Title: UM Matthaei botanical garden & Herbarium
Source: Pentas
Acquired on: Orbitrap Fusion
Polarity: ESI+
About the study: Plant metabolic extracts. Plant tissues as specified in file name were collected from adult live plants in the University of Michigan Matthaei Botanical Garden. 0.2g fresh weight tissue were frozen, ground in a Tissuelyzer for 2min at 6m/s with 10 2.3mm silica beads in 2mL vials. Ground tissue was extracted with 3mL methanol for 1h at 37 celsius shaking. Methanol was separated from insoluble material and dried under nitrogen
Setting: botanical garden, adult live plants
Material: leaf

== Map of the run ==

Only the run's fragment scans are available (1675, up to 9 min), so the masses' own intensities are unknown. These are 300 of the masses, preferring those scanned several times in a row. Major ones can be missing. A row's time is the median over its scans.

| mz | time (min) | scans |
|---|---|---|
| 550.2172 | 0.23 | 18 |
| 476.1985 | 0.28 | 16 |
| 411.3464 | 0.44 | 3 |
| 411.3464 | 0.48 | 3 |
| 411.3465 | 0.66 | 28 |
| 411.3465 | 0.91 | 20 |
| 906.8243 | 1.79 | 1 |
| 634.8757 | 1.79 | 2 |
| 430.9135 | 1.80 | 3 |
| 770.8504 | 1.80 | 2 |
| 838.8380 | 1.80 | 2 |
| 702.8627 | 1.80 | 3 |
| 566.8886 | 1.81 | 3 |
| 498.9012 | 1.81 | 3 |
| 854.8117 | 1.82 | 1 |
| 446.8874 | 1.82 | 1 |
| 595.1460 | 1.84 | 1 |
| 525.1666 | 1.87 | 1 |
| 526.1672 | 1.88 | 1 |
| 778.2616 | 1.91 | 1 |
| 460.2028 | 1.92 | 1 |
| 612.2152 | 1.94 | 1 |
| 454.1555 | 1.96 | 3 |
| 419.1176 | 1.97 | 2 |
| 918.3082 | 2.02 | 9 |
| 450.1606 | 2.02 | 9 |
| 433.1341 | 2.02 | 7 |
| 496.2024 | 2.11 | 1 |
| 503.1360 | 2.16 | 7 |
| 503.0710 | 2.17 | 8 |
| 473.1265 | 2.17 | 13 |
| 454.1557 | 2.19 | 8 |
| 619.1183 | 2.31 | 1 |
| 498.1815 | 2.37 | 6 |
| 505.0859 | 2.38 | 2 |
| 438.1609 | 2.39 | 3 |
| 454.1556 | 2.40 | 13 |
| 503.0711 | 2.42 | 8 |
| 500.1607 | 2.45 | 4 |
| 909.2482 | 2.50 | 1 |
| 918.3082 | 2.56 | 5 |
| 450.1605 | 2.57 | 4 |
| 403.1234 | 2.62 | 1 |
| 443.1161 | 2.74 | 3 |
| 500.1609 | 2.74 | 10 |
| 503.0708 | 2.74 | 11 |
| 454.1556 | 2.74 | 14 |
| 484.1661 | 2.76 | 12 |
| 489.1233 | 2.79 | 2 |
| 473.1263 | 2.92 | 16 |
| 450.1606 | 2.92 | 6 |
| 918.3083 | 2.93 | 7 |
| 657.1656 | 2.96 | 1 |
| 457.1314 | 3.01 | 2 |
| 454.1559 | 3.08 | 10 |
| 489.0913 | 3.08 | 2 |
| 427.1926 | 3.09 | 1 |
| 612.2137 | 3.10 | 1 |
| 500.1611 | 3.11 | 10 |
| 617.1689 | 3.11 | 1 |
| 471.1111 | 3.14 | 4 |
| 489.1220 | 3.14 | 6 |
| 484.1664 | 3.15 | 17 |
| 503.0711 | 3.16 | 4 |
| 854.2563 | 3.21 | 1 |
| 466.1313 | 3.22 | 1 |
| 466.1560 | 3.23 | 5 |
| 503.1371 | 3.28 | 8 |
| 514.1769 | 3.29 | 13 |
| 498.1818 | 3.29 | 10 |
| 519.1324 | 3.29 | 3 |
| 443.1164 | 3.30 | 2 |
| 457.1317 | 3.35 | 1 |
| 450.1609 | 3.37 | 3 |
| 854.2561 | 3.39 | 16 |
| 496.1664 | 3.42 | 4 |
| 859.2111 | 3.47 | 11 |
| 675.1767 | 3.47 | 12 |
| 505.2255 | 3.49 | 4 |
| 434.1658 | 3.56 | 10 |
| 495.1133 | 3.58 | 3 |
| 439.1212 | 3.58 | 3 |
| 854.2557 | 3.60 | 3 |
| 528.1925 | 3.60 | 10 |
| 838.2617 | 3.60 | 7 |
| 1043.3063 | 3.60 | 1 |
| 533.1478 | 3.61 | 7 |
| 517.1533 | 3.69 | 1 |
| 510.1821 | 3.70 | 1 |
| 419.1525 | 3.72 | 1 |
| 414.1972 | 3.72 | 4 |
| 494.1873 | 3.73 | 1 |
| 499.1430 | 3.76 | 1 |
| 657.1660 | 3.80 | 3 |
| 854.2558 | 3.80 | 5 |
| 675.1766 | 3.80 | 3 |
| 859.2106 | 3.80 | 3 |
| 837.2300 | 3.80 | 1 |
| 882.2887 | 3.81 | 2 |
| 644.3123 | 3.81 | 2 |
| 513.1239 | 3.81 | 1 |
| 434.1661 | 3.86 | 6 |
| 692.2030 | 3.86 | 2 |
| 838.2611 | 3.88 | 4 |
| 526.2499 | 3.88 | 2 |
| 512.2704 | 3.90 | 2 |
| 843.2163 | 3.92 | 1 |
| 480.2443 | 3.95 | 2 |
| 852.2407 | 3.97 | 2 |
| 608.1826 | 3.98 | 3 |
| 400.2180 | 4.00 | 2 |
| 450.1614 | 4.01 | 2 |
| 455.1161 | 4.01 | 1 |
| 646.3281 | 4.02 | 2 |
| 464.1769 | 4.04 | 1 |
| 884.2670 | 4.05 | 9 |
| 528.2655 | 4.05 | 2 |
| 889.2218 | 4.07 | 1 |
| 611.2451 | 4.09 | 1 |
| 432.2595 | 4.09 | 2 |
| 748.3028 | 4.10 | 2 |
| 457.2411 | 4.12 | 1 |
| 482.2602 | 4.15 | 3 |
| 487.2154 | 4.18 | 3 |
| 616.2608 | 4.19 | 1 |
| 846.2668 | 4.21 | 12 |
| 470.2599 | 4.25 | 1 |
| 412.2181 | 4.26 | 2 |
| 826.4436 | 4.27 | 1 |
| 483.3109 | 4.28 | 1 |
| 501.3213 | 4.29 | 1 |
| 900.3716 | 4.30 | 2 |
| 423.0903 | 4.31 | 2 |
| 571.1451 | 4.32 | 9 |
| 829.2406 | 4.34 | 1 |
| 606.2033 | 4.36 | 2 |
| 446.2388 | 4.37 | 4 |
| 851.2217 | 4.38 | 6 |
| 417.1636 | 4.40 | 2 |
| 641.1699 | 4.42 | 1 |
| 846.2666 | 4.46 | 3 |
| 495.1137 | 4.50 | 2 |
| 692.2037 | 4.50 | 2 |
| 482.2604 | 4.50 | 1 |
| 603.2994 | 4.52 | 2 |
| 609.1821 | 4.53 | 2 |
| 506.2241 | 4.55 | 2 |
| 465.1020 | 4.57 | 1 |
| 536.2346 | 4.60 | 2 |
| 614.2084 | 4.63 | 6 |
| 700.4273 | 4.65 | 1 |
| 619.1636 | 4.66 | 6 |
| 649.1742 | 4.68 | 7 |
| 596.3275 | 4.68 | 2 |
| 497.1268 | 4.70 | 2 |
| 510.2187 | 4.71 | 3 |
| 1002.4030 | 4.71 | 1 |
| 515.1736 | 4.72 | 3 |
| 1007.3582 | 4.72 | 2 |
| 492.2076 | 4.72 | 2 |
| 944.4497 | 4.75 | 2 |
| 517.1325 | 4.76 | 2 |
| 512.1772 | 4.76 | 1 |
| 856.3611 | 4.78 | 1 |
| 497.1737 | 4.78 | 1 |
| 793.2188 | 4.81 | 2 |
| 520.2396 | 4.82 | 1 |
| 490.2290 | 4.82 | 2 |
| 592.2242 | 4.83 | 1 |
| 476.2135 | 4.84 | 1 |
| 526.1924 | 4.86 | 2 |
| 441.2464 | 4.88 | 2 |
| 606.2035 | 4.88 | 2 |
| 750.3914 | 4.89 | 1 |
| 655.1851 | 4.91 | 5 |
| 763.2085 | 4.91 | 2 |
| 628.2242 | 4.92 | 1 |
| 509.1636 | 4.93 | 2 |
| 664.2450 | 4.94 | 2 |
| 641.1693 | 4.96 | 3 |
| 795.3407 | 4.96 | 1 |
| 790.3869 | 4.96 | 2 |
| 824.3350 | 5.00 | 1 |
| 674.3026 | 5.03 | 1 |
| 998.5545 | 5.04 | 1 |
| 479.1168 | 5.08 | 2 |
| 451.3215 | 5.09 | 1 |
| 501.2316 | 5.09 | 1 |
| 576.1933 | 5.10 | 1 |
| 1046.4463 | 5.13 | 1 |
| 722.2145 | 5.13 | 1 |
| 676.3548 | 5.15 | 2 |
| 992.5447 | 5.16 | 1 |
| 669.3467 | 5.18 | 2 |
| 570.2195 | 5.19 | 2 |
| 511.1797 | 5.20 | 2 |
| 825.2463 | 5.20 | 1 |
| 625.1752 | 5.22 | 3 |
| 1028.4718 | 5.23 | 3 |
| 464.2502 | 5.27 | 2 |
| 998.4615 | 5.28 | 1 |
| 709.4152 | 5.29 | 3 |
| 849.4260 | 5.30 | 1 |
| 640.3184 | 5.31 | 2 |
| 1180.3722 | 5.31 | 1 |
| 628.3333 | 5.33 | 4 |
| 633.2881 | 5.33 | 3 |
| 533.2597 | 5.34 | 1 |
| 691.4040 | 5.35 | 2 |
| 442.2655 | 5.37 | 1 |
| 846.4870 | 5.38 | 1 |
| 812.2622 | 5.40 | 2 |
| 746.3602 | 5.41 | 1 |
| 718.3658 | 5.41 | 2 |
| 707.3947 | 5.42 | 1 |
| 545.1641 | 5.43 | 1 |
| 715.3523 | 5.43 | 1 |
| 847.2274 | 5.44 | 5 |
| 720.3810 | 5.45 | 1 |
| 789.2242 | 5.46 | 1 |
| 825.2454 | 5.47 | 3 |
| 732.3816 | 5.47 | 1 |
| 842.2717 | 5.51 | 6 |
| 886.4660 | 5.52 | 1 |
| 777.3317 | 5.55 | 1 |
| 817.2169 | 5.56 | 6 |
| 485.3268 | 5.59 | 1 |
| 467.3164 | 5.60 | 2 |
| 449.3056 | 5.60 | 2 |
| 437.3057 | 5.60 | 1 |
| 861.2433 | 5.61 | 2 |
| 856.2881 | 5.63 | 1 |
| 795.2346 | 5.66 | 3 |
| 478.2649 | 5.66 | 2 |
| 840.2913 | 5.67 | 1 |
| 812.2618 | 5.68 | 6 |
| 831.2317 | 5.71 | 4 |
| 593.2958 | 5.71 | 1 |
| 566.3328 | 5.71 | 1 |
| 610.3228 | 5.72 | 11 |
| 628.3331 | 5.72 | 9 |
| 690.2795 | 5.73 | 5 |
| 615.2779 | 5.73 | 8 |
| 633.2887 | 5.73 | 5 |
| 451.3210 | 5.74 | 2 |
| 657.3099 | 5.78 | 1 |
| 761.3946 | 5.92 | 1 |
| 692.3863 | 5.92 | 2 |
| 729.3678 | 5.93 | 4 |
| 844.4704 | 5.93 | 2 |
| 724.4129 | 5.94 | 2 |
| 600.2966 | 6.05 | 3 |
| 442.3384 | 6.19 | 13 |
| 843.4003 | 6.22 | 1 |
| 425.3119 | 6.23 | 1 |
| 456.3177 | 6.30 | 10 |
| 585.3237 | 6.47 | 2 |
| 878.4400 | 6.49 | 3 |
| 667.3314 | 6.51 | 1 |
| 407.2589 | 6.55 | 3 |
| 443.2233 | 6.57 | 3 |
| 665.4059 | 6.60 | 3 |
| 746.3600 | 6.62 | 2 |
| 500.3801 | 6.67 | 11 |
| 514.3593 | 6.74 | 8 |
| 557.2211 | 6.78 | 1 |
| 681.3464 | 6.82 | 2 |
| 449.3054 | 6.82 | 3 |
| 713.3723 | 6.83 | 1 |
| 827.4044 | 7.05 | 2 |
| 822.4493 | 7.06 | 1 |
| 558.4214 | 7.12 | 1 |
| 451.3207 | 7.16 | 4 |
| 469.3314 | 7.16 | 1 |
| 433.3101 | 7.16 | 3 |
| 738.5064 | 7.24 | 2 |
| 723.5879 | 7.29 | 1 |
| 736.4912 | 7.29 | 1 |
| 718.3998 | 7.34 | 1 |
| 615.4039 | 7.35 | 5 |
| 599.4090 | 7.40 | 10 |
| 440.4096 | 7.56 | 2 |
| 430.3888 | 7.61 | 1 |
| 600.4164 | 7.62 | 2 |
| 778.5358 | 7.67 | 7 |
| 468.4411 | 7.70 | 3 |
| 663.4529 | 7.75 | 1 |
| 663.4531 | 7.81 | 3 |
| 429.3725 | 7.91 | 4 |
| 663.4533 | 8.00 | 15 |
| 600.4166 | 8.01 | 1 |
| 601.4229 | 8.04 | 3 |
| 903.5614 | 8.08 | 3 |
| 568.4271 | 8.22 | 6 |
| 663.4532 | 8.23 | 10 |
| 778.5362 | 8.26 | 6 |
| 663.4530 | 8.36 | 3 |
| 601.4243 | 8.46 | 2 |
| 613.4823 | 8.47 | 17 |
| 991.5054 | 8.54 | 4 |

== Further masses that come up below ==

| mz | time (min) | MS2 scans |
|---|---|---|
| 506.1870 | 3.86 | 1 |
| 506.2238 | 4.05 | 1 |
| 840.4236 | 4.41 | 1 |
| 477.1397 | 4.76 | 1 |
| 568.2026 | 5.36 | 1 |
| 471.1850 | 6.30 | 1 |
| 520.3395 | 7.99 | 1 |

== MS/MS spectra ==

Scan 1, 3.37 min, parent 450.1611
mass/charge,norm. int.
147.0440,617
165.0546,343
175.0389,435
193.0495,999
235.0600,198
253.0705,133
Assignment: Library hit: Asperulosidic acid; C18H24O12; [M+NH4]+; CC(=O)OCC1=CC(O)C2C(C(=O)O)=COC(OC3OC(CO)C(O)C(O)C3O)C12. A positional isomer or stereoisomer could give the same spectrum. Compound class: Lipids and lipid-like molecules > Prenol lipids.
Peak formulas, by exact mass: 147.0440 C9H7O2+; 165.0546 C9H9O3+; 175.0389 C10H7O3+; 193.0495 C10H9O4+; 235.0600 C12H11O5+; 253.0705 C12H13O6+

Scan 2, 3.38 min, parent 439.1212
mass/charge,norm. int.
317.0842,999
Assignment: Tentatively O=C(OC1OC(COC2OCC(O)C(O)C2O)C(O)C(O)C1O)c1ccccc1 or a related isomer (C18H24O11, [M+Na]+). Class: Organooxygen compounds.
Candidates for C18H24O11 [M+Na]+, with the chance of each: O=C(OC1OC(COC2OCC(O)C(O)C2O)C(O)C(O)C1O)c1ccccc1: 0.34; Paeonicluside, O=Cc1ccccc1OC1OC(COC2OCC(O)C(O)C2O)C(O)C(O)C1O: 0.09; O=C(OC1OC(COC2OCC(O)(CO)C2O)C(O)C(O)C1O)c1ccccc1 (in silico): 0.03; other: 0.54
Peak formulas, by exact mass: 317.0842 C11H18NaO9+

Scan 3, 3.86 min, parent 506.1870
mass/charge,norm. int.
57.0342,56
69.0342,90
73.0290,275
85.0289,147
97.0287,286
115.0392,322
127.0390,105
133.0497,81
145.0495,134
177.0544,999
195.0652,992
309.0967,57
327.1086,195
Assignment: [M+NH4]+ of C21H28O13; probably COc1cc(C=CC(=O)O)ccc1OC1OC(CO)C(O)C(O)C1OC1OCC(O)(CO)C1O or a near isomer.
Candidates for C21H28O13 [M+NH4]+, with the chance of each: COc1cc(C=CC(=O)O)ccc1OC1OC(CO)C(O)C(O)C1OC1OCC(O)(CO)C1O: 0.23; other: 0.77
Peak formulas, by exact mass: 57.0342 C3H5O+; 69.0342 C4H5O+; 73.0290 C3H5O2+; 85.0289 C4H5O2+; 97.0287 C5H5O2+; 115.0392 C5H7O3+; 127.0390 C6H7O3+; 133.0497 C5H9O4+; 145.0495 C6H9O4+; 177.0544 C10H9O3+; 195.0652 C10H11O4+; 309.0967 C15H17O7+; 327.1086 C15H19O8+

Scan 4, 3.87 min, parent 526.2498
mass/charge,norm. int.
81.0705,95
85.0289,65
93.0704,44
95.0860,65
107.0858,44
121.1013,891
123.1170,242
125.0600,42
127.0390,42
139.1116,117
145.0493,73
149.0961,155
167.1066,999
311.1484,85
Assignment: Tentatively CC(=CCOC1OC(CO)C(O)C(O)C1O)CCC=C(C)C(=O)OC1OC(CO)C(O)C(O)C1O or a related isomer (C22H36O13, [M+NH4]+).
Candidates for C22H36O13 [M+NH4]+, with the chance of each: CC(=CCOC1OC(CO)C(O)C(O)C1O)CCC=C(C)C(=O)OC1OC(CO)C(O)C(O)C1O: 0.20; 6-O-Oleuropeoylsucrose, CC(C)(O)C1CC=C(C(=O)OCC2OC(OC3(CO)OC(CO)C(O)C3O)C(O)C(O)C2O)CC1: 0.03; other: 0.77
Peak formulas, by exact mass: 81.0705 C6H9+; 85.0289 C4H5O2+; 93.0704 C7H9+; 95.0860 C7H11+; 107.0858 C8H11+; 121.1013 C9H13+; 123.1170 C9H15+; 125.0600 C7H9O2+; 127.0390 C6H7O3+; 139.1116 C9H15O+; 145.0493 C6H9O4+; 149.0961 C10H13O+; 167.1066 C10H15O2+

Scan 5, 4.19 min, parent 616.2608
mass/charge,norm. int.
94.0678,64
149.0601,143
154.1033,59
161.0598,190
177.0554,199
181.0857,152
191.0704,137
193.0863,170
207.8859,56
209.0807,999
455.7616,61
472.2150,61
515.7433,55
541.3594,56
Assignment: Tentatively COc1cc(C=CCO)cc(OC)c1OC(CO)C(O)c1cc(OC)c(OC2OC(CO)C(O)C(O)C2O)c(OC)c1 or a related isomer (C28H38O14, [M+NH4]+). Class: Lignan glycosides.
Candidates for C28H38O14 [M+NH4]+, with the chance of each: COc1cc(C=CCO)cc(OC)c1OC(CO)C(O)c1cc(OC)c(OC2OC(CO)C(O)C(O)C2O)c(OC)c1: 0.11; COc1cc(C(O)C(COC2OC(CO)C(O)C(O)C2O)Oc2c(OC)cc(C=CCO)cc2OC)cc(OC)c1O: 0.09; COc1cc(C(O)C(CO)Oc2c(OC)cc(C=CCOC3OC(CO)C(O)C(O)C3O)cc2OC)cc(OC)c1O: 0.04; COc1cc(C(O)C(COC2C(O)OC(CO)C(O)C2O)Oc2c(OC)cc(C=CCO)cc2OC)cc(OC)c1O: 0.03; other: 0.73
Peak formulas, by exact mass: 149.0601 C9H9O2+; 161.0598 C10H9O2+; 177.0554 C10H9O3+; 181.0857 C10H13O3+; 191.0704 C11H11O3+; 193.0863 C11H13O3+; 209.0807 C11H13O4+

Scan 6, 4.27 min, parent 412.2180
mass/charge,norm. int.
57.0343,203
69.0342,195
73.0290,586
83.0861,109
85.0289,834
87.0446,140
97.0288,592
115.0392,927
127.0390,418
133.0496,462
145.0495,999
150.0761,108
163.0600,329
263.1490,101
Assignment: [M+NH4]+ of 3-Hexenylvicianoside (C17H30O10); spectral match. CCC=CCCOC1OC(COC2OCC(O)C(O)C2O)C(O)C(O)C1O Isomers are not excluded. Belongs to Lipids and lipid-like molecules / Fatty Acyls.
Peak formulas, by exact mass: 57.0343 C3H5O+; 69.0342 C4H5O+; 73.0290 C3H5O2+; 83.0861 C6H11+; 85.0289 C4H5O2+; 97.0288 C5H5O2+; 115.0392 C5H7O3+; 127.0390 C6H7O3+; 133.0496 C5H9O4+; 145.0495 C6H9O4+; 150.0761 C5H12NO4+; 163.0600 C6H11O5+; 263.1490 C12H23O6+

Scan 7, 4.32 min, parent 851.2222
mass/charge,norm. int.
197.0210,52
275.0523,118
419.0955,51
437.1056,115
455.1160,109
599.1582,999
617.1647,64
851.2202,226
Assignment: Tentatively CC(=O)OCC1=CC(O)C2C(C(=O)OC3C(OC4OC=C5C(=O)OC6C=C(COC(C)=O)C4C56)OC(CO)C(O)C3O)=COC(OC3OC(CO)C(O)C(O)C3O)C12 or a related isomer (C36H44O22, [M+Na]+). Class: Organooxygen compounds.
Candidates for C36H44O22 [M+Na]+, with the chance of each: CC(=O)OCC1=CC(O)C2C(C(=O)OC3C(OC4OC=C5C(=O)OC6C=C(COC(C)=O)C4C56)OC(CO)C(O)C3O)=COC(OC3OC(CO)C(O)C(O)C3O)C12: 0.40; CC(=O)OCC1=CC(O)C2C(C(=O)OCC3OC(OC4OC=C5C(=O)OC6C=C(COC(C)=O)C4C56)C(O)C(O)C3O)=COC(OC3OC(CO)C(O)C(O)C3O)C12: 0.20; CC(=O)OCC1=CC(O)C2C(C(=O)OC3C(O)C(CO)OC(OC4OC=C5C(=O)OC6C=C(COC(C)=O)C4C56)C3O)=COC(OC3OC(CO)C(O)C(O)C3O)C12 (in silico): 0.03; other: 0.37
Peak formulas, by exact mass: 197.0210 C10H6NaO3+; 275.0523 C12H12NaO6+; 419.0955 C18H20NaO10+; 437.1056 C18H22NaO11+; 455.1160 C18H24NaO12+; 617.1647 C33H29O12+; 851.2202 C36H44NaO22+ (precursor)

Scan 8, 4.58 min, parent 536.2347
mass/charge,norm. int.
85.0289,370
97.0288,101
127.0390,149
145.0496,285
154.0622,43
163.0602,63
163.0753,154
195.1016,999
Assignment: Tentatively C=CCc1cc(OC)c(OC2OC(COC3OC(CO)C(O)C(O)C3O)C(O)C(O)C2O)c(OC)c1 or a related isomer (C23H34O13, [M+NH4]+).
Candidates for C23H34O13 [M+NH4]+, with the chance of each: C=CCc1cc(OC)c(OC2OC(COC3OC(CO)C(O)C(O)C3O)C(O)C(O)C2O)c(OC)c1: 0.23; other: 0.77
Peak formulas, by exact mass: 85.0289 C4H5O2+; 97.0288 C5H5O2+; 127.0390 C6H7O3+; 145.0496 C6H9O4+; 163.0602 C6H11O5+; 163.0753 C10H11O2+; 195.1016 C11H15O3+

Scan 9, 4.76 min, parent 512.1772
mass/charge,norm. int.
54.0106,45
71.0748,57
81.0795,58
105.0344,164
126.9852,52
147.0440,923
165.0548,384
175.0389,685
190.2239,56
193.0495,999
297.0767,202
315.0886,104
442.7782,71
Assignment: Tentatively O=C(O)C1=COC(OC2OC(CO)C(O)C(O)C2O)C2C(COC(=O)c3ccccc3)=CCC12O or a related isomer (C23H26O12, [M+NH4]+). Class: Prenol lipids.
Candidates for C23H26O12 [M+NH4]+, with the chance of each: O=C(O)C1=COC(OC2OC(CO)C(O)C(O)C2O)C2C(COC(=O)c3ccccc3)=CCC12O: 0.20; O=C(O)C1=COC(OC2OC(CO)C(O)C(O)C2O)C2C(COC(=O)c3ccccc3)=CC(O)C12: 0.18; other: 0.62
Peak formulas, by exact mass: 105.0344 C7H5O+; 147.0440 C9H7O2+; 165.0548 C9H9O3+; 175.0389 C10H7O3+; 193.0495 C10H9O4+; 315.0886 C20H13NO3+•

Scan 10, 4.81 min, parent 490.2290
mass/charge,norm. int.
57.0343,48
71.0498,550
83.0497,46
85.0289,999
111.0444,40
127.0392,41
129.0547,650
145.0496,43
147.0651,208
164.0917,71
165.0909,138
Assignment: Tentatively Eugenol rutinoside, C=CCc1ccc(OC2OC(COC3OC(C)C(O)C(O)C3O)C(O)C(O)C2O)c(OC)c1 or a related isomer (C22H32O11, [M+NH4]+).
Candidates for C22H32O11 [M+NH4]+, with the chance of each: Eugenol rutinoside, C=CCc1ccc(OC2OC(COC3OC(C)C(O)C(O)C3O)C(O)C(O)C2O)c(OC)c1: 0.35; other: 0.65
Peak formulas, by exact mass: 57.0343 C3H5O+; 71.0498 C4H7O+; 83.0497 C5H7O+; 85.0289 C4H5O2+; 111.0444 C6H7O2+; 127.0392 C6H7O3+; 129.0547 C6H9O3+; 145.0496 C6H9O4+; 147.0651 C6H11O4+; 164.0917 C6H14NO4+; 165.0909 C10H13O2+

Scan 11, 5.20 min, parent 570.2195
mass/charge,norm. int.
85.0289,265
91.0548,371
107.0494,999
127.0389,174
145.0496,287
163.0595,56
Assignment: Tentatively O=C(OCc1ccccc1)c1ccccc1OC1OC(COC2OC(CO)C(O)C(O)C2O)C(O)C(O)C1O or a related isomer (C26H32O13, [M+NH4]+).
Candidates for C26H32O13 [M+NH4]+, with the chance of each: O=C(OCc1ccccc1)c1ccccc1OC1OC(COC2OC(CO)C(O)C(O)C2O)C(O)C(O)C1O: 0.18; other: 0.82
Peak formulas, by exact mass: 85.0289 C4H5O2+; 91.0548 C7H7+; 107.0494 C7H7O+; 127.0389 C6H7O3+; 145.0496 C6H9O4+; 163.0595 C6H11O5+

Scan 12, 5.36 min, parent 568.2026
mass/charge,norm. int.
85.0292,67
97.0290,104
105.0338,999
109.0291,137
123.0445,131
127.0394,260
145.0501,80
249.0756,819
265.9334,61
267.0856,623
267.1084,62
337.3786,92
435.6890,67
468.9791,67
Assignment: Tentatively O=C(OCC1OC(OC2OC(COC(=O)c3ccccc3)C(O)C(O)C2O)C(O)C(O)C1O)c1ccccc1 or a related isomer (C26H30O13, [M+NH4]+). Class: Organooxygen compounds.
Candidates for C26H30O13 [M+NH4]+, with the chance of each: O=C(OCC1OC(OC2OC(COC(=O)c3ccccc3)C(O)C(O)C2O)C(O)C(O)C1O)c1ccccc1: 0.33; O=C(OCC1OC(OCC2OC(OC(=O)c3ccccc3)C(O)C(O)C2O)C(O)C(O)C1O)c1ccccc1: 0.27; O=C(OCC1OC(OC2(CO)OC(COC(=O)c3ccccc3)C(O)C2O)C(O)C(O)C1O)c1ccccc1: 0.04; other: 0.36
Peak formulas, by exact mass: 85.0292 C4H5O2+; 97.0290 C5H5O2+; 105.0338 C7H5O+; 109.0291 C6H5O2+; 123.0445 C7H7O2+; 127.0394 C6H7O3+; 145.0501 C6H9O4+; 249.0756 C13H13O5+; 267.0856 C13H15O6+; 267.1084 C10H19O8+

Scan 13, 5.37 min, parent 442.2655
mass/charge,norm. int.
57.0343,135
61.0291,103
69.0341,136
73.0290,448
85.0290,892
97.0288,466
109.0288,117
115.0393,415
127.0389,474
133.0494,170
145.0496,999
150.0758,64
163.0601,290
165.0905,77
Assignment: 2-octoxy-6-[[(2S,3R,4S,5R)-3,4,5-trihydroxyoxan-2-yl]oxymethyl]oxane-3,4,5-triol, C19H36O10, [M+NH4]+, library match (level 2). SMILES CCCCCCCCOC1OC(COC2OCC(O)C(O)C2O)C(O)C(O)C1O A positional isomer or stereoisomer could give the same spectrum. (Lipids and lipid-like molecules > Fatty Acyls).
Peak formulas, by exact mass: 57.0343 C3H5O+; 61.0291 C2H5O2+; 69.0341 C4H5O+; 73.0290 C3H5O2+; 85.0290 C4H5O2+; 97.0288 C5H5O2+; 109.0288 C6H5O2+; 115.0393 C5H7O3+; 127.0389 C6H7O3+; 133.0494 C5H9O4+; 145.0496 C6H9O4+; 150.0758 C5H12NO4+; 163.0601 C6H11O5+

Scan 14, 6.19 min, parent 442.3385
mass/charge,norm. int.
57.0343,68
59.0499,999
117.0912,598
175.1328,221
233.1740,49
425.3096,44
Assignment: [M+NH4]+ of C21H44O8, probably PPG (7), CC(O)COC(C)COC(C)COC(C)COC(C)COC(C)COC(C)CO. Class: Organooxygen compounds.
Candidates for C21H44O8 [M+NH4]+, with the chance of each: PPG (7), CC(O)COC(C)COC(C)COC(C)COC(C)COC(C)COC(C)CO: 0.86; CC(O)COCC(C)OCC(C)OCC(C)OCC(C)OCC(C)OCC(C)O: 0.03; other: 0.11
Peak formulas, by exact mass: 57.0343 C3H5O+; 59.0499 C3H7O+; 117.0912 C6H13O2+; 175.1328 C9H19O3+; 233.1740 C12H25O4+; 425.3096 C21H45O8+ (NH3 lost)

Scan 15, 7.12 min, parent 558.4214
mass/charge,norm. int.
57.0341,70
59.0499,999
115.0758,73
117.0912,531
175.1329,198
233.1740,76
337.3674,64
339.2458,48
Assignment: [M+NH4]+ of C27H56O10: PPG (9), CC(O)COC(C)COC(C)COC(C)COC(C)COC(C)COC(C)COC(C)COC(C)CO. Class: Organooxygen compounds.
Candidates for C27H56O10 [M+NH4]+, with the chance of each: PPG (9), CC(O)COC(C)COC(C)COC(C)COC(C)COC(C)COC(C)COC(C)COC(C)CO: 0.97; other: 0.03
Peak formulas, by exact mass: 57.0341 C3H5O+; 59.0499 C3H7O+; 115.0758 C6H11O2+; 117.0912 C6H13O2+; 175.1329 C9H19O3+; 233.1740 C12H25O4+

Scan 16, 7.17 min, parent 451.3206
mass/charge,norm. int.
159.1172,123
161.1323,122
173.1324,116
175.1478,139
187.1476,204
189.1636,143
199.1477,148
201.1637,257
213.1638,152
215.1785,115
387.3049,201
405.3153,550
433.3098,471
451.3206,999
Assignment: C30H42O3, seen as [M+H]+. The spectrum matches Dysolenticin B, CC(C)=CC1C=C(C2CCC3(C)C4=CCC5C(C)(C)C(=O)CCC5(C)C4CCC23C)C(=O)O1 (MSI level 2). Compound class: Prenol lipids.
Peak formulas, by exact mass: 159.1172 C12H15+; 161.1323 C12H17+; 173.1324 C13H17+; 175.1478 C13H19+; 187.1476 C14H19+; 189.1636 C14H21+; 199.1477 C15H19+; 201.1637 C15H21+; 213.1638 C16H21+; 387.3049 C29H39+ (CH2O2 + H2O lost); 405.3153 C29H41O+ (CH2O2 lost); 433.3098 C30H41O2+ (H2O lost); 451.3206 C30H43O3+ (precursor)

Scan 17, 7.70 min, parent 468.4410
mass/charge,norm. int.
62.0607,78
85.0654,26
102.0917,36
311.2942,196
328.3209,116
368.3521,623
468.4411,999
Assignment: [M+H]+ of C29H57NO3; probably CCCCCCCCCCCCCCCCCC(=O)OCCN1C(C)(C)CC(O)CC1(C)C or a near isomer. Class: Fatty Acyls.
Peak formulas, by exact mass: 62.0607 C2H8NO+; 85.0654 C5H9O+; 102.0917 C5H12NO+; 311.2942 C20H39O2+; 328.3209 C20H42NO2+; 368.3521 C23H46NO2+; 468.4411 C29H58NO3+ (precursor)

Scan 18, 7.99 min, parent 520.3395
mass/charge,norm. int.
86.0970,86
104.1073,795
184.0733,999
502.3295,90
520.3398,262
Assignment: Lipid: LPC 18:2 (C26H50NO7P, [M+H]+).
Peak formulas, by exact mass: 86.0970 C5H12N+; 104.1073 C5H14NO+; 184.0733 C5H15NO4P+; 502.3295 C26H49NO6P+ (H2O lost); 520.3398 C26H51NO7P+ (precursor)

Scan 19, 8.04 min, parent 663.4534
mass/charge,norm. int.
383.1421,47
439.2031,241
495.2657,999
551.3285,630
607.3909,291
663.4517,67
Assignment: Putatively Tris(2,4-di-tert-butylphenyl)phosphate (C42H63O4P, [M+H]+): CC(C)(C)c1ccc(OP(=O)(Oc2ccc(C(C)(C)C)cc2C(C)(C)C)Oc2ccc(C(C)(C)C)cc2C(C)(C)C)c(C(C)(C)C)c1. (Organic phosphoric acids and derivatives).
Peak formulas, by exact mass: 383.1421 C22H24O4P+; 439.2031 C26H32O4P+; 495.2657 C30H40O4P+; 551.3285 C34H48O4P+; 607.3909 C38H56O4P+ (C4H8 lost); 663.4517 C42H64O4P+ (precursor)

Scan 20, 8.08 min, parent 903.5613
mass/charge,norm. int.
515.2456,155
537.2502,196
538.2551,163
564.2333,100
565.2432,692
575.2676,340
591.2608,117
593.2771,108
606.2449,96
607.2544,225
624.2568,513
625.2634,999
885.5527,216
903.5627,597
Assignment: Tentatively C=Cc1c(C)c2cc3nc(c4c5nc(cc6[nH]c(cc1[nH]2)c(C)c6CC)C(C)=C5C(=O)OC4(O)C(=O)OC)C(CCC(=O)OCC=C(C)CCCC(C)CCCC(C)CCCC(C)C)C3C or a related isomer (C55H74N4O7, [M+H]+).
Peak formulas, by exact mass: 537.2502 C32H33N4O4+; 538.2551 C29H36N3O7+; 565.2432 C33H33N4O5+; 575.2676 C35H35N4O4+; 591.2608 C35H35N4O5+; 593.2771 C35H37N4O5+; 607.2544 C35H35N4O6+; 624.2568 C35H36N4O7+•; 625.2634 C35H37N4O7+; 885.5527 C55H73N4O6+ (H2O lost); 903.5627 C55H75N4O7+ (precursor)

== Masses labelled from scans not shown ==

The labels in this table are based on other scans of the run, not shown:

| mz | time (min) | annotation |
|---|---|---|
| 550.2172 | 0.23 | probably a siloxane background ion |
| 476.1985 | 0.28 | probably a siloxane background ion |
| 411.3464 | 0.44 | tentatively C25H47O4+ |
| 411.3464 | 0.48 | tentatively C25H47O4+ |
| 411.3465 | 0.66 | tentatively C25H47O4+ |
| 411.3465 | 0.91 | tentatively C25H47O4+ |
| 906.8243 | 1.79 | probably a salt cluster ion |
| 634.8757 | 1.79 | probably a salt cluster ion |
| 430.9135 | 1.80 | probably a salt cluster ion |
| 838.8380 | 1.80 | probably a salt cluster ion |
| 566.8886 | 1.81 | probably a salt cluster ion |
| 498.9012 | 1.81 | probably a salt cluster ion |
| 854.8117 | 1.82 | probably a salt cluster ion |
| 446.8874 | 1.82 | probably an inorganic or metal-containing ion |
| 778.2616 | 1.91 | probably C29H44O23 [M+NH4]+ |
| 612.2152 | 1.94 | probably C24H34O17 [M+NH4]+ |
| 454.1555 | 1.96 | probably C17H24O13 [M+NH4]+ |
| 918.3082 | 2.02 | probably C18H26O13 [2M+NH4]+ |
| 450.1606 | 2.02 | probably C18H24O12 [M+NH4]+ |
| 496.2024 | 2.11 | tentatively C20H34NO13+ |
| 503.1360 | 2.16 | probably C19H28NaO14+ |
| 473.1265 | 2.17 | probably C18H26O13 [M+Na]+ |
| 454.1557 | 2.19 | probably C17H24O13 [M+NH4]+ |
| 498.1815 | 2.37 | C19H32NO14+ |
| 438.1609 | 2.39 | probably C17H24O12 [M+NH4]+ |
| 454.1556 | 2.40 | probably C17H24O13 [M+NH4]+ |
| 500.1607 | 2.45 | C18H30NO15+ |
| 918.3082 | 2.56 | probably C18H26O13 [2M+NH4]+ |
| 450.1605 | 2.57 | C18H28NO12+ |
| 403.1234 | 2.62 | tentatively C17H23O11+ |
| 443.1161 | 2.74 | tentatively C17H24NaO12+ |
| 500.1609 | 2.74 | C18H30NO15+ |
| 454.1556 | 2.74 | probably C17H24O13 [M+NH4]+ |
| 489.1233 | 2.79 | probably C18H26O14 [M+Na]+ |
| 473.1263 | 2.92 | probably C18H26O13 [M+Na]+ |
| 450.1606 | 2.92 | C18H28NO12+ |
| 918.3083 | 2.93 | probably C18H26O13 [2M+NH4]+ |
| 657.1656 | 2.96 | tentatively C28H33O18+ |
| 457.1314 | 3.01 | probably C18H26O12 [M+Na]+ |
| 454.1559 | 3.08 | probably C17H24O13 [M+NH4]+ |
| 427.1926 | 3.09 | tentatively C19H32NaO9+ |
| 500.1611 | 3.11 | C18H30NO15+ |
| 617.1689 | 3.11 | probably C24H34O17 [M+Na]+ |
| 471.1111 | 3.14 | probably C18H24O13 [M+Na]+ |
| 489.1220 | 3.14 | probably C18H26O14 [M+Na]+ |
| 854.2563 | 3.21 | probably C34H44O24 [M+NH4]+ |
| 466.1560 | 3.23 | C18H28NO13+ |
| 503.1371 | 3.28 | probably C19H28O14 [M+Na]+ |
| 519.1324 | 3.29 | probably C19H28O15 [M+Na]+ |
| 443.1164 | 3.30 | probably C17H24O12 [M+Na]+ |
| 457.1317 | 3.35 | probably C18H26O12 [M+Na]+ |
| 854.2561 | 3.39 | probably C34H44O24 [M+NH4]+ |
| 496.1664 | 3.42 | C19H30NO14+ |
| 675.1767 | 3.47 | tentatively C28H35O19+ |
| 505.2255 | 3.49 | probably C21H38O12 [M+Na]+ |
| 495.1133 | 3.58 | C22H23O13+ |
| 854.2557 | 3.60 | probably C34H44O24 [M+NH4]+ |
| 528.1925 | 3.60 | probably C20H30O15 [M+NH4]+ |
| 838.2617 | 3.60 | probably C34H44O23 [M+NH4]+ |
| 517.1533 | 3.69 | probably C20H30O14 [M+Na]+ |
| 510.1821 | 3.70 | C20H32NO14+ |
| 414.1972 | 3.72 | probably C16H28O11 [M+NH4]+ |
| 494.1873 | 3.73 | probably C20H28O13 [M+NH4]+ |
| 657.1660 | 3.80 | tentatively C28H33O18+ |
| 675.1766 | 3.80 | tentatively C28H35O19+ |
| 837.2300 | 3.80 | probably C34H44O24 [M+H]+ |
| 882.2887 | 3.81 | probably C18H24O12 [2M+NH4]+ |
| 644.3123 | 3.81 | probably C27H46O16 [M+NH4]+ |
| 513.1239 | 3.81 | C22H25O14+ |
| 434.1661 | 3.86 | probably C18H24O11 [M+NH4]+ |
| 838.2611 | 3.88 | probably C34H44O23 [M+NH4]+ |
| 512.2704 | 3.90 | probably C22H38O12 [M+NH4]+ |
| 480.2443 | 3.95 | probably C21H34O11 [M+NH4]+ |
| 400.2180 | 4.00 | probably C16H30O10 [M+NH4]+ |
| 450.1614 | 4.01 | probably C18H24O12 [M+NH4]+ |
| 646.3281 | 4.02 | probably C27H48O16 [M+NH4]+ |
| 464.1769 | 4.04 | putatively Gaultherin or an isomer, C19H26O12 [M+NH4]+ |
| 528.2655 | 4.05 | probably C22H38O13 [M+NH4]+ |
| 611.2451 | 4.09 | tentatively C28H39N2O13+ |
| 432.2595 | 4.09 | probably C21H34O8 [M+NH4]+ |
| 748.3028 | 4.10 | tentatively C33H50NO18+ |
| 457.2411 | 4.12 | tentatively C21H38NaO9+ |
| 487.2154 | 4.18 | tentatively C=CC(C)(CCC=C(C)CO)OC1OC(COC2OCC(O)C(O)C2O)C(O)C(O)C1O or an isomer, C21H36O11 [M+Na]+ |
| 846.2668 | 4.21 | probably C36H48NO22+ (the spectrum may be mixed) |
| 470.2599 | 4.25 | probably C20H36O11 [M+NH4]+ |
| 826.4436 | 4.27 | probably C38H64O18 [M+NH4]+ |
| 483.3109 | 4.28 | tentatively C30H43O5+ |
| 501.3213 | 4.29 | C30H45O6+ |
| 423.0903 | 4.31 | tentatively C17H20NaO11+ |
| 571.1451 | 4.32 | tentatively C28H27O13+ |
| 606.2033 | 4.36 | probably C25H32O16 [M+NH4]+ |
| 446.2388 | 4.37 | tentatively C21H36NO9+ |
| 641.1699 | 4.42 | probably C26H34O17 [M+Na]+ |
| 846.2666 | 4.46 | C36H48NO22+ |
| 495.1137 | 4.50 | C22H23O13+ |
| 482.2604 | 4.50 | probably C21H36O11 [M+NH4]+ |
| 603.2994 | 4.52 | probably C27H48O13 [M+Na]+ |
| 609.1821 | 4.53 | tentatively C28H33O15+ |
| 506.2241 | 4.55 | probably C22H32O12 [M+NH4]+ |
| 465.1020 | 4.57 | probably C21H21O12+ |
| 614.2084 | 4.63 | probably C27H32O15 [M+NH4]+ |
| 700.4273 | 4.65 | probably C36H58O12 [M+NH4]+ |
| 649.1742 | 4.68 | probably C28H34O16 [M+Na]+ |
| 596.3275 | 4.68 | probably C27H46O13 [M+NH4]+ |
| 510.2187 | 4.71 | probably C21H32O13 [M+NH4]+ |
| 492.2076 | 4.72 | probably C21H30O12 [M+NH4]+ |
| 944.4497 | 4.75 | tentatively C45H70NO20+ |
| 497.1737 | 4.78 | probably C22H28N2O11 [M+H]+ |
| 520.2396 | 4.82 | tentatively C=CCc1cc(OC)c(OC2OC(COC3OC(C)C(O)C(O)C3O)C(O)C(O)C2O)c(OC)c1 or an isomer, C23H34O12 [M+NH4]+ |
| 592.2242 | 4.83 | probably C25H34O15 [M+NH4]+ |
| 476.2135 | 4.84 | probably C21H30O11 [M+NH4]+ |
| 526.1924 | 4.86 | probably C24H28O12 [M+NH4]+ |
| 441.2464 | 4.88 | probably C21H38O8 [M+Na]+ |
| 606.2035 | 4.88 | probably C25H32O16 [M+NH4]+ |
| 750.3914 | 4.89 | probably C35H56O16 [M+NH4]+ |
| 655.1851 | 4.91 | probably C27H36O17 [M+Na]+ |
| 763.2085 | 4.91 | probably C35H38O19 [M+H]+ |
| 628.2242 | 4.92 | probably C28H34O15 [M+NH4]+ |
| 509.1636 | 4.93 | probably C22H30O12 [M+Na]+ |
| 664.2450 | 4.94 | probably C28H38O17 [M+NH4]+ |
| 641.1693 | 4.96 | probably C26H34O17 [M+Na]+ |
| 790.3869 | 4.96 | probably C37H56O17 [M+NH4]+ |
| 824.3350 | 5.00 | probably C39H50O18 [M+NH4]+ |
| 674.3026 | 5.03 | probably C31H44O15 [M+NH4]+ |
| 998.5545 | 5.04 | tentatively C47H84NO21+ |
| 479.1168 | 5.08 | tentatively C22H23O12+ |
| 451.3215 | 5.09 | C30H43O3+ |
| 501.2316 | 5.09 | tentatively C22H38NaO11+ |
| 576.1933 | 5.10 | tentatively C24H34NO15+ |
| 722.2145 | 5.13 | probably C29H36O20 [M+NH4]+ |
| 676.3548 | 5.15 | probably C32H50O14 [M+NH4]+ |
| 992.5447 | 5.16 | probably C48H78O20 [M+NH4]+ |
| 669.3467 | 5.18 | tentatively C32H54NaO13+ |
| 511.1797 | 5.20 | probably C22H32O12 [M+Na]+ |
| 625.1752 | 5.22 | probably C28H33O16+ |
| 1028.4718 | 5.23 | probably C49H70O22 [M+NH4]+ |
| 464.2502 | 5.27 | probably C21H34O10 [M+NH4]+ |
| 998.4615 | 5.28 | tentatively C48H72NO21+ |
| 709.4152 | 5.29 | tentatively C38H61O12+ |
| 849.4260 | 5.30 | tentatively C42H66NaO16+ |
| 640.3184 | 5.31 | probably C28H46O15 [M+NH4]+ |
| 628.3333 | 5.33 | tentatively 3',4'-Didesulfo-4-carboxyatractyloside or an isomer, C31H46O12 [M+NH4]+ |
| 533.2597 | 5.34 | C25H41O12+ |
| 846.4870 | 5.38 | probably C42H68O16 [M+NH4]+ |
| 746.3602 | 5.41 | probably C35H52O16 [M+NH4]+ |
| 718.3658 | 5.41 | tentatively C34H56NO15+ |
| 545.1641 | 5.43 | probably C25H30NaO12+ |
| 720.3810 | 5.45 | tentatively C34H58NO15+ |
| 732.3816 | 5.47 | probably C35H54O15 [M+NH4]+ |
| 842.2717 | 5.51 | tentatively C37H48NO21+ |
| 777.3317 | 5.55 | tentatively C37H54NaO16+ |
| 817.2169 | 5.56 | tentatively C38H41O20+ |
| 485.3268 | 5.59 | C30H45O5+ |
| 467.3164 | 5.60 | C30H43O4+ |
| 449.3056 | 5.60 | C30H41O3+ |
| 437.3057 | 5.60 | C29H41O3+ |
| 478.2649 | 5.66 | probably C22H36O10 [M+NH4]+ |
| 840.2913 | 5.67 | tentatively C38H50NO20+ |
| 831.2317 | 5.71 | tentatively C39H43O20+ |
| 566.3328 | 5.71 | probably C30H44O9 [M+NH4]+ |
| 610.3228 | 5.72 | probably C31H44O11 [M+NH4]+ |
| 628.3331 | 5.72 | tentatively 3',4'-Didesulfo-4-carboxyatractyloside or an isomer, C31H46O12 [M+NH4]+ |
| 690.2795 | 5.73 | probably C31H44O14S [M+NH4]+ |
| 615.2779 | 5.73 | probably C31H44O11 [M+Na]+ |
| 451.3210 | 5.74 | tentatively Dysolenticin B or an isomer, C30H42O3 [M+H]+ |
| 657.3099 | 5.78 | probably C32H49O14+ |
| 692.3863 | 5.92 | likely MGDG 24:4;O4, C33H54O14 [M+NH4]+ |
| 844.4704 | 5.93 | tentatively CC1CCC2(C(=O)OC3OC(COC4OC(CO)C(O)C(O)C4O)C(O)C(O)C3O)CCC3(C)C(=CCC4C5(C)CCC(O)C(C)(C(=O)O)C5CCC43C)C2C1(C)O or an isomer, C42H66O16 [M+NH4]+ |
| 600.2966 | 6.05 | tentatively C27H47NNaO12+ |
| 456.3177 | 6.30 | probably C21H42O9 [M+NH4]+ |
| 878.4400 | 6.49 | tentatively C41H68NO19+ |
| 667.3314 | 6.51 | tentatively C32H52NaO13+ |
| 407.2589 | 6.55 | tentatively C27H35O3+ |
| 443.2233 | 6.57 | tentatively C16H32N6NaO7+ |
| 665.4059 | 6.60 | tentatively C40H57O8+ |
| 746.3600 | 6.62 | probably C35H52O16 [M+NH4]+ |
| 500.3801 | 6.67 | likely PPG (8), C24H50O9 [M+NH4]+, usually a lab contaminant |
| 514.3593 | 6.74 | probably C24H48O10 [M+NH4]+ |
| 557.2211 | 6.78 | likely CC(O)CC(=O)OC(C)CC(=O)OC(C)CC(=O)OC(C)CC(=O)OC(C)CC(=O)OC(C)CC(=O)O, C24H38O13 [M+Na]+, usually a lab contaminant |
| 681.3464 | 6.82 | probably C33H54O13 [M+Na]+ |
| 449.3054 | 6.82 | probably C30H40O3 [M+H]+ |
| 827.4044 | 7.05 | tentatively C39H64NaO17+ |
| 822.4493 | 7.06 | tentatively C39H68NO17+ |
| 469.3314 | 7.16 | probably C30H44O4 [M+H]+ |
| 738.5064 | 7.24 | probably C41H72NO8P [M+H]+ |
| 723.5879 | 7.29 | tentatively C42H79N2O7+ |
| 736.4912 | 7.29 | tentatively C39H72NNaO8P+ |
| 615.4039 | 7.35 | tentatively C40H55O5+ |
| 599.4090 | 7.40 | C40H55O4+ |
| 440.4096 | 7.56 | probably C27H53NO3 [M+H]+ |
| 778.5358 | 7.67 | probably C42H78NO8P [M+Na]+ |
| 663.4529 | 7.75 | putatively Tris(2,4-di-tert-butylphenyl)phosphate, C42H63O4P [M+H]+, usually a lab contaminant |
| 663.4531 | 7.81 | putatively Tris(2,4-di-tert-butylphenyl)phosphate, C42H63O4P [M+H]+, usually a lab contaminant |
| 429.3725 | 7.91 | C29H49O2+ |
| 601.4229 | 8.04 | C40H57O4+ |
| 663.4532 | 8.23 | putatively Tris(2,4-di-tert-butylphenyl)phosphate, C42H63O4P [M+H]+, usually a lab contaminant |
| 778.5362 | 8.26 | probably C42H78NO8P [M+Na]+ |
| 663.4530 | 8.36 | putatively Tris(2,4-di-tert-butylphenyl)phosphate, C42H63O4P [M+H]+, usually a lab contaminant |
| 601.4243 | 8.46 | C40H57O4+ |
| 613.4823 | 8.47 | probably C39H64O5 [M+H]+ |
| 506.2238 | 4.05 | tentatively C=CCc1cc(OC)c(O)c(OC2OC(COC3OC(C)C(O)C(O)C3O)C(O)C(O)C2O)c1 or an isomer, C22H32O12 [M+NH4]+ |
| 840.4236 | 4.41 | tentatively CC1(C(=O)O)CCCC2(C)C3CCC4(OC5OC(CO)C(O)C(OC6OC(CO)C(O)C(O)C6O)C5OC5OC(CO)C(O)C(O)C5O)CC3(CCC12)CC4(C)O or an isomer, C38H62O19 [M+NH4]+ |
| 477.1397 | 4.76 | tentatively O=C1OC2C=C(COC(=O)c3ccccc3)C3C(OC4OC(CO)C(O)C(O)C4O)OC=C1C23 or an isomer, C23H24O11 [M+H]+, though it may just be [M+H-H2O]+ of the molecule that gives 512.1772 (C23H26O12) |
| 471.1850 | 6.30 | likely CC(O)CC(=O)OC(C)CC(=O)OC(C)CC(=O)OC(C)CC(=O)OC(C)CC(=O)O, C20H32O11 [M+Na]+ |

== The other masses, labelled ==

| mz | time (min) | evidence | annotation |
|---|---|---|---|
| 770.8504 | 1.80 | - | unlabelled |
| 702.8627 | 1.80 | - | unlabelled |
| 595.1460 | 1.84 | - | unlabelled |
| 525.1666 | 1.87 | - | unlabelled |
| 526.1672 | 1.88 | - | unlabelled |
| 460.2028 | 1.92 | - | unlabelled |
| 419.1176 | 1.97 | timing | probably [M+H-H2O]+ of the molecule that gives 454.1555 (C17H24O13) |
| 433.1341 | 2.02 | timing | probably [M+H]+ of the molecule that gives 450.1606 (C18H24O12) |
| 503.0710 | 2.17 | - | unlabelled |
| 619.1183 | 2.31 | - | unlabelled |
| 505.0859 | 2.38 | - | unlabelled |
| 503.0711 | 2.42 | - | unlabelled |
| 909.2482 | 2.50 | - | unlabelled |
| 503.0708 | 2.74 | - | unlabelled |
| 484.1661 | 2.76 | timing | probably [M+NH4]+ of the molecule that gives 489.1233 (C18H26O14) |
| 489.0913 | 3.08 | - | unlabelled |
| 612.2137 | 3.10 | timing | probably [M+NH4]+ of the molecule that gives 617.1689 (C24H34O17) |
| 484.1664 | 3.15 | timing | probably [M+NH4]+ of the molecule that gives 489.1220 (C18H26O14) |
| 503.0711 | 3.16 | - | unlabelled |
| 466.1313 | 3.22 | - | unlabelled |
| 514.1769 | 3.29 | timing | probably [M+NH4]+ of the molecule that gives 519.1324 (C19H28O15) |
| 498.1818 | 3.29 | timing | probably [M+NH4]+ of the molecule that gives 503.1371 (C19H28O14) |
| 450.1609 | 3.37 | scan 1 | putatively Asperulosidic acid or an isomer, C18H24O12 [M+NH4]+ |
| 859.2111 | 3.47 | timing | probably [M+Na]+ of the molecule that gives 854.2561 (C34H44O24) |
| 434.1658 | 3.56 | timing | probably [M+NH4]+ of the molecule that gives 439.1212 (C18H24O11) |
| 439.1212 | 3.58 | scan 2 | tentatively O=C(OC1OC(COC2OCC(O)C(O)C2O)C(O)C(O)C1O)c1ccccc1 or an isomer, C18H24O11 [M+Na]+ |
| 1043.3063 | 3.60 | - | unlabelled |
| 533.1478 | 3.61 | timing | probably [M+Na]+ of the molecule that gives 528.1925 (C20H30O15) |
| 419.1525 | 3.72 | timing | probably [M+Na]+ of the molecule that gives 414.1972 (C16H28O11) |
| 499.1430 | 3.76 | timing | probably [M+Na]+ of the molecule that gives 494.1873 (C20H28O13) |
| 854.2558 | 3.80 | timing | probably [M+NH4]+ of the molecule that gives 837.2300 (C34H44O24) |
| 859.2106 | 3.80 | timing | probably [M+Na]+ of the molecule that gives 837.2300 (C34H44O24) |
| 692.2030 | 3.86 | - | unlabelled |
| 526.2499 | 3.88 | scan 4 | tentatively CC(=CCOC1OC(CO)C(O)C(O)C1O)CCC=C(C)C(=O)OC1OC(CO)C(O)C(O)C1O or an isomer, C22H36O13 [M+NH4]+ |
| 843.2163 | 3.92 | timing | probably [M+Na]+ of the molecule that gives 838.2611 (C34H44O23) |
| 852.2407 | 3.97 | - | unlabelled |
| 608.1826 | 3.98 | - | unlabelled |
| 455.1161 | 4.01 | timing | probably [M+Na]+ of the molecule that gives 450.1614 (C18H24O12) |
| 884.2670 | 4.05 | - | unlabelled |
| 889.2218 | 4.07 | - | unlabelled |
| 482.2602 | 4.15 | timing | probably [M+NH4]+ of the molecule that gives 487.2154 (C21H36O11) |
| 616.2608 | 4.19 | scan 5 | tentatively COc1cc(C=CCO)cc(OC)c1OC(CO)C(O)c1cc(OC)c(OC2OC(CO)C(O)C(O)C2O)c(OC)c1 or an isomer, C28H38O14 [M+NH4]+ |
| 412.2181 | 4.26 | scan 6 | putatively 3-Hexenylvicianoside or an isomer, C17H30O10 [M+NH4]+ |
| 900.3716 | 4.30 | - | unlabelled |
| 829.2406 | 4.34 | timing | probably [M+H]+ of the molecule that gives 851.2217 (C36H44O22) |
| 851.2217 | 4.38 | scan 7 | tentatively CC(=O)OCC1=CC(O)C2C(C(=O)OC3C(OC4OC=C5C(=O)OC6C=C(COC(C)=O)C4C56)OC(CO)C(O)C3O)=COC(OC3OC(CO)C(O)C(O)C3O)C12 or an isomer, C36H44O22 [M+Na]+ |
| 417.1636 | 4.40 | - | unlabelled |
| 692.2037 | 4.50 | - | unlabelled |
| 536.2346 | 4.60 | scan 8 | tentatively C=CCc1cc(OC)c(OC2OC(COC3OC(CO)C(O)C(O)C3O)C(O)C(O)C2O)c(OC)c1 or an isomer, C23H34O13 [M+NH4]+ |
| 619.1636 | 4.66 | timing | probably [M+Na]+ of the molecule that gives 614.2084 (C27H32O15) |
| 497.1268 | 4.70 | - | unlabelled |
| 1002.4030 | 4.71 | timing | probably [2M+NH4]+ of the molecule that gives 510.2187 (C21H32O13) |
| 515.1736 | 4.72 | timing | probably [M+Na]+ of the molecule that gives 510.2187 (C21H32O13) |
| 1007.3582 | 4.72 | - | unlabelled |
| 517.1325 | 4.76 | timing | probably [M+Na]+ of the molecule that gives 512.1772 (C23H26O12) |
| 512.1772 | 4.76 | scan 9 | tentatively O=C(O)C1=COC(OC2OC(CO)C(O)C(O)C2O)C2C(COC(=O)c3ccccc3)=CCC12O or an isomer, C23H26O12 [M+NH4]+ |
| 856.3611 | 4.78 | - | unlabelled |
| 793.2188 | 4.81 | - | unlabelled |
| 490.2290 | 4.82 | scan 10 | tentatively Eugenol rutinoside or an isomer, C22H32O11 [M+NH4]+ |
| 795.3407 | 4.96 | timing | probably [M+Na]+ of the molecule that gives 790.3869 (C37H56O17) |
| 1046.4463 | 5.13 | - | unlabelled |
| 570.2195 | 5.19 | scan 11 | tentatively O=C(OCc1ccccc1)c1ccccc1OC1OC(COC2OC(CO)C(O)C(O)C2O)C(O)C(O)C1O or an isomer, C26H32O13 [M+NH4]+ |
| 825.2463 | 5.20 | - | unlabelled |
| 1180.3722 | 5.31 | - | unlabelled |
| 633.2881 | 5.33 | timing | probably [M+Na]+ of the molecule that gives 628.3333 (tentatively 3',4'-Didesulfo-4-carboxyatractyloside or an isomer) |
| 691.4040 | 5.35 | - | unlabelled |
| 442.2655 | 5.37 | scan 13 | putatively 2-octoxy-6-[[(2S,3R,4S,5R)-3,4,5-trihydroxyoxan-2-yl]oxymethyl]oxane-3,4,5-triol or an isomer, C19H36O10 [M+NH4]+ |
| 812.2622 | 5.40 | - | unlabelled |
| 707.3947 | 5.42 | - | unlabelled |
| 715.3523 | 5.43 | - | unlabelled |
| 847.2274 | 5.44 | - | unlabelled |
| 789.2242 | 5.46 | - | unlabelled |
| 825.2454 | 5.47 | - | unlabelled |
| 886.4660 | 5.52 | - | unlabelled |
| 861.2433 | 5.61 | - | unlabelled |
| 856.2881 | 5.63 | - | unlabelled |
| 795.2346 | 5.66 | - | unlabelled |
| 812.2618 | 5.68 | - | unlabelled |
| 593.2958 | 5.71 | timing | probably [M+H-H2O]+ of the molecule that gives 628.3331 (tentatively 3',4'-Didesulfo-4-carboxyatractyloside or an isomer) |
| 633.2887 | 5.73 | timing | probably [M+Na]+ of the molecule that gives 628.3331 (tentatively 3',4'-Didesulfo-4-carboxyatractyloside or an isomer) |
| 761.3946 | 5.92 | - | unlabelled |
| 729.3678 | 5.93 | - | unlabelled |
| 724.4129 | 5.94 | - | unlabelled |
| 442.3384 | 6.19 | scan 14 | likely PPG (7), C21H44O8 [M+NH4]+, usually a lab contaminant |
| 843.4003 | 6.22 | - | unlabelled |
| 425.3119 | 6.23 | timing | probably [M+H]+ of the molecule that gives 442.3384 (likely PPG (7)), usually a lab contaminant |
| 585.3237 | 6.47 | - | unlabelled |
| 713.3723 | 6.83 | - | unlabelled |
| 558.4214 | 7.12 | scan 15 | PPG (9), C27H56O10 [M+NH4]+, usually a lab contaminant |
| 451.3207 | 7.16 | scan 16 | putatively Dysolenticin B, C30H42O3 [M+H]+ |
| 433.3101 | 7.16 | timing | probably [M+H-H2O]+ of the molecule that gives 451.3207 (putatively Dysolenticin B) |
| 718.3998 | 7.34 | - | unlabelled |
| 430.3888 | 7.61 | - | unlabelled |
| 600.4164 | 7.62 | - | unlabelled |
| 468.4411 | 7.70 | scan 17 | likely CCCCCCCCCCCCCCCCCC(=O)OCCN1C(C)(C)CC(O)CC1(C)C or an isomer, C29H57NO3 [M+H]+, usually a lab contaminant |
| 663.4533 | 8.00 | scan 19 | putatively Tris(2,4-di-tert-butylphenyl)phosphate, C42H63O4P [M+H]+, usually a lab contaminant |
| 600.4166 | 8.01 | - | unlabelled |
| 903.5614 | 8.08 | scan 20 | tentatively C=Cc1c(C)c2cc3nc(c4c5nc(cc6[nH]c(cc1[nH]2)c(C)c6CC)C(C)=C5C(=O)OC4(O)C(=O)OC)C(CCC(=O)OCC=C(C)CCCC(C)CCCC(C)CCCC(C)C)C3C or an isomer, C55H74N4O7 [M+H]+ |
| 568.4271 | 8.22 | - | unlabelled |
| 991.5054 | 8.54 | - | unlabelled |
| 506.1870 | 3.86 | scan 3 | likely COc1cc(C=CC(=O)O)ccc1OC1OC(CO)C(O)C(O)C1OC1OCC(O)(CO)C1O or an isomer, C21H28O13 [M+NH4]+ |
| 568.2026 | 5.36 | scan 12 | tentatively O=C(OCC1OC(OC2OC(COC(=O)c3ccccc3)C(O)C(O)C2O)C(O)C(O)C1O)c1ccccc1 or an isomer, C26H30O13 [M+NH4]+ |
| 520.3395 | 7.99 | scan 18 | LPC 18:2, C26H50NO7P [M+H]+ |

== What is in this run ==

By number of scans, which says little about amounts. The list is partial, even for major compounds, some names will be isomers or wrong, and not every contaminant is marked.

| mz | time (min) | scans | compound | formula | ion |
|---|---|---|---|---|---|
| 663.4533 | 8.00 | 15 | putatively Tris(2,4-di-tert-butylphenyl)phosphate, usually a lab contaminant | C42H63O4P | [M+H]+ |
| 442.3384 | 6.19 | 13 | likely PPG (7), usually a lab contaminant | C21H44O8 | [M+NH4]+ |
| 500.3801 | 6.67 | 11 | likely PPG (8), usually a lab contaminant | C24H50O9 | [M+NH4]+ |
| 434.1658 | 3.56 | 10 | tentatively O=C(OC1OC(COC2OCC(O)C(O)C2O)C(O)C(O)C1O)c1ccccc1 or an isomer | C18H24O11 | probably [M+NH4]+ |
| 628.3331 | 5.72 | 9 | tentatively 3',4'-Didesulfo-4-carboxyatractyloside or an isomer | C31H46O12 | [M+NH4]+ |
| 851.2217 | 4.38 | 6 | tentatively CC(=O)OCC1=CC(O)C2C(C(=O)OC3C(OC4OC=C5C(=O)OC6C=C(COC(C)=O)C4C56)OC(CO)C(O)C3O)=COC(OC3OC(CO)C(O)C(O)C3O)C12 or an isomer | C36H44O22 | [M+Na]+ |
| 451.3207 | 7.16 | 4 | putatively Dysolenticin B | C30H42O3 | [M+H]+ |
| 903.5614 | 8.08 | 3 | tentatively C=Cc1c(C)c2cc3nc(c4c5nc(cc6[nH]c(cc1[nH]2)c(C)c6CC)C(C)=C5C(=O)OC4(O)C(=O)OC)C(CCC(=O)OCC=C(C)CCCC(C)CCCC(C)CCCC(C)C)C3C or an isomer | C55H74N4O7 | [M+H]+ |
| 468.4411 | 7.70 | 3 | likely CCCCCCCCCCCCCCCCCC(=O)OCCN1C(C)(C)CC(O)CC1(C)C or an isomer, usually a lab contaminant | C29H57NO3 | [M+H]+ |
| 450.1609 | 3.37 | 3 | putatively Asperulosidic acid or an isomer | C18H24O12 | [M+NH4]+ |
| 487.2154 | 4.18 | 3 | tentatively C=CC(C)(CCC=C(C)CO)OC1OC(COC2OCC(O)C(O)C2O)C(O)C(O)C1O or an isomer | C21H36O11 | [M+Na]+ |
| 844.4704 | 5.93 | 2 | tentatively CC1CCC2(C(=O)OC3OC(COC4OC(CO)C(O)C(O)C4O)C(O)C(O)C3O)CCC3(C)C(=CCC4C5(C)CCC(O)C(C)(C(=O)O)C5CCC43C)C2C1(C)O or an isomer | C42H66O16 | [M+NH4]+ |
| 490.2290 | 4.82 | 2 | tentatively Eugenol rutinoside or an isomer | C22H32O11 | [M+NH4]+ |
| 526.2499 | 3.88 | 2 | tentatively CC(=CCOC1OC(CO)C(O)C(O)C1O)CCC=C(C)C(=O)OC1OC(CO)C(O)C(O)C1O or an isomer | C22H36O13 | [M+NH4]+ |
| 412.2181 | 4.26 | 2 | putatively 3-Hexenylvicianoside or an isomer | C17H30O10 | [M+NH4]+ |
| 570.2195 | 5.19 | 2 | tentatively O=C(OCc1ccccc1)c1ccccc1OC1OC(COC2OC(CO)C(O)C(O)C2O)C(O)C(O)C1O or an isomer | C26H32O13 | [M+NH4]+ |
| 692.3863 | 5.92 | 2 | likely MGDG 24:4;O4 | C33H54O14 | [M+NH4]+ |
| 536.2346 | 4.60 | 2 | tentatively C=CCc1cc(OC)c(OC2OC(COC3OC(CO)C(O)C(O)C3O)C(O)C(O)C2O)c(OC)c1 or an isomer | C23H34O13 | [M+NH4]+ |
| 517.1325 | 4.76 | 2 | tentatively O=C(O)C1=COC(OC2OC(CO)C(O)C(O)C2O)C2C(COC(=O)c3ccccc3)=CCC12O or an isomer | C23H26O12 | probably [M+Na]+ |
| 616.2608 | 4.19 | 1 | tentatively COc1cc(C=CCO)cc(OC)c1OC(CO)C(O)c1cc(OC)c(OC2OC(CO)C(O)C(O)C2O)c(OC)c1 or an isomer | C28H38O14 | [M+NH4]+ |
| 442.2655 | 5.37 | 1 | putatively 2-octoxy-6-[[(2S,3R,4S,5R)-3,4,5-trihydroxyoxan-2-yl]oxymethyl]oxane-3,4,5-triol or an isomer | C19H36O10 | [M+NH4]+ |
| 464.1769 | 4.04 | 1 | putatively Gaultherin or an isomer | C19H26O12 | [M+NH4]+ |
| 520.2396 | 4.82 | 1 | tentatively C=CCc1cc(OC)c(OC2OC(COC3OC(C)C(O)C(O)C3O)C(O)C(O)C2O)c(OC)c1 or an isomer | C23H34O12 | [M+NH4]+ |
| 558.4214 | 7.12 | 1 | PPG (9), usually a lab contaminant | C27H56O10 | [M+NH4]+ |
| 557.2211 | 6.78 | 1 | likely CC(O)CC(=O)OC(C)CC(=O)OC(C)CC(=O)OC(C)CC(=O)OC(C)CC(=O)OC(C)CC(=O)O, usually a lab contaminant | C24H38O13 | [M+Na]+ |
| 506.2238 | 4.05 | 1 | tentatively C=CCc1cc(OC)c(O)c(OC2OC(COC3OC(C)C(O)C(O)C3O)C(O)C(O)C2O)c1 or an isomer | C22H32O12 | [M+NH4]+ |
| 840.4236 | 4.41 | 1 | tentatively CC1(C(=O)O)CCCC2(C)C3CCC4(OC5OC(CO)C(O)C(OC6OC(CO)C(O)C(O)C6O)C5OC5OC(CO)C(O)C(O)C5O)CC3(CCC12)CC4(C)O or an isomer | C38H62O19 | [M+NH4]+ |
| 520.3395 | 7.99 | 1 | LPC 18:2 | C26H50NO7P | [M+H]+ |
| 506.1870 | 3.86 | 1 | likely COc1cc(C=CC(=O)O)ccc1OC1OC(CO)C(O)C(O)C1OC1OCC(O)(CO)C1O or an isomer | C21H28O13 | [M+NH4]+ |
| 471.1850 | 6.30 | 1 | likely CC(O)CC(=O)OC(C)CC(=O)OC(C)CC(=O)OC(C)CC(=O)OC(C)CC(=O)O | C20H32O11 | [M+Na]+ |
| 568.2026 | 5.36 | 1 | tentatively O=C(OCC1OC(OC2OC(COC(=O)c3ccccc3)C(O)C(O)C2O)C(O)C(O)C1O)c1ccccc1 or an isomer | C26H30O13 | [M+NH4]+ |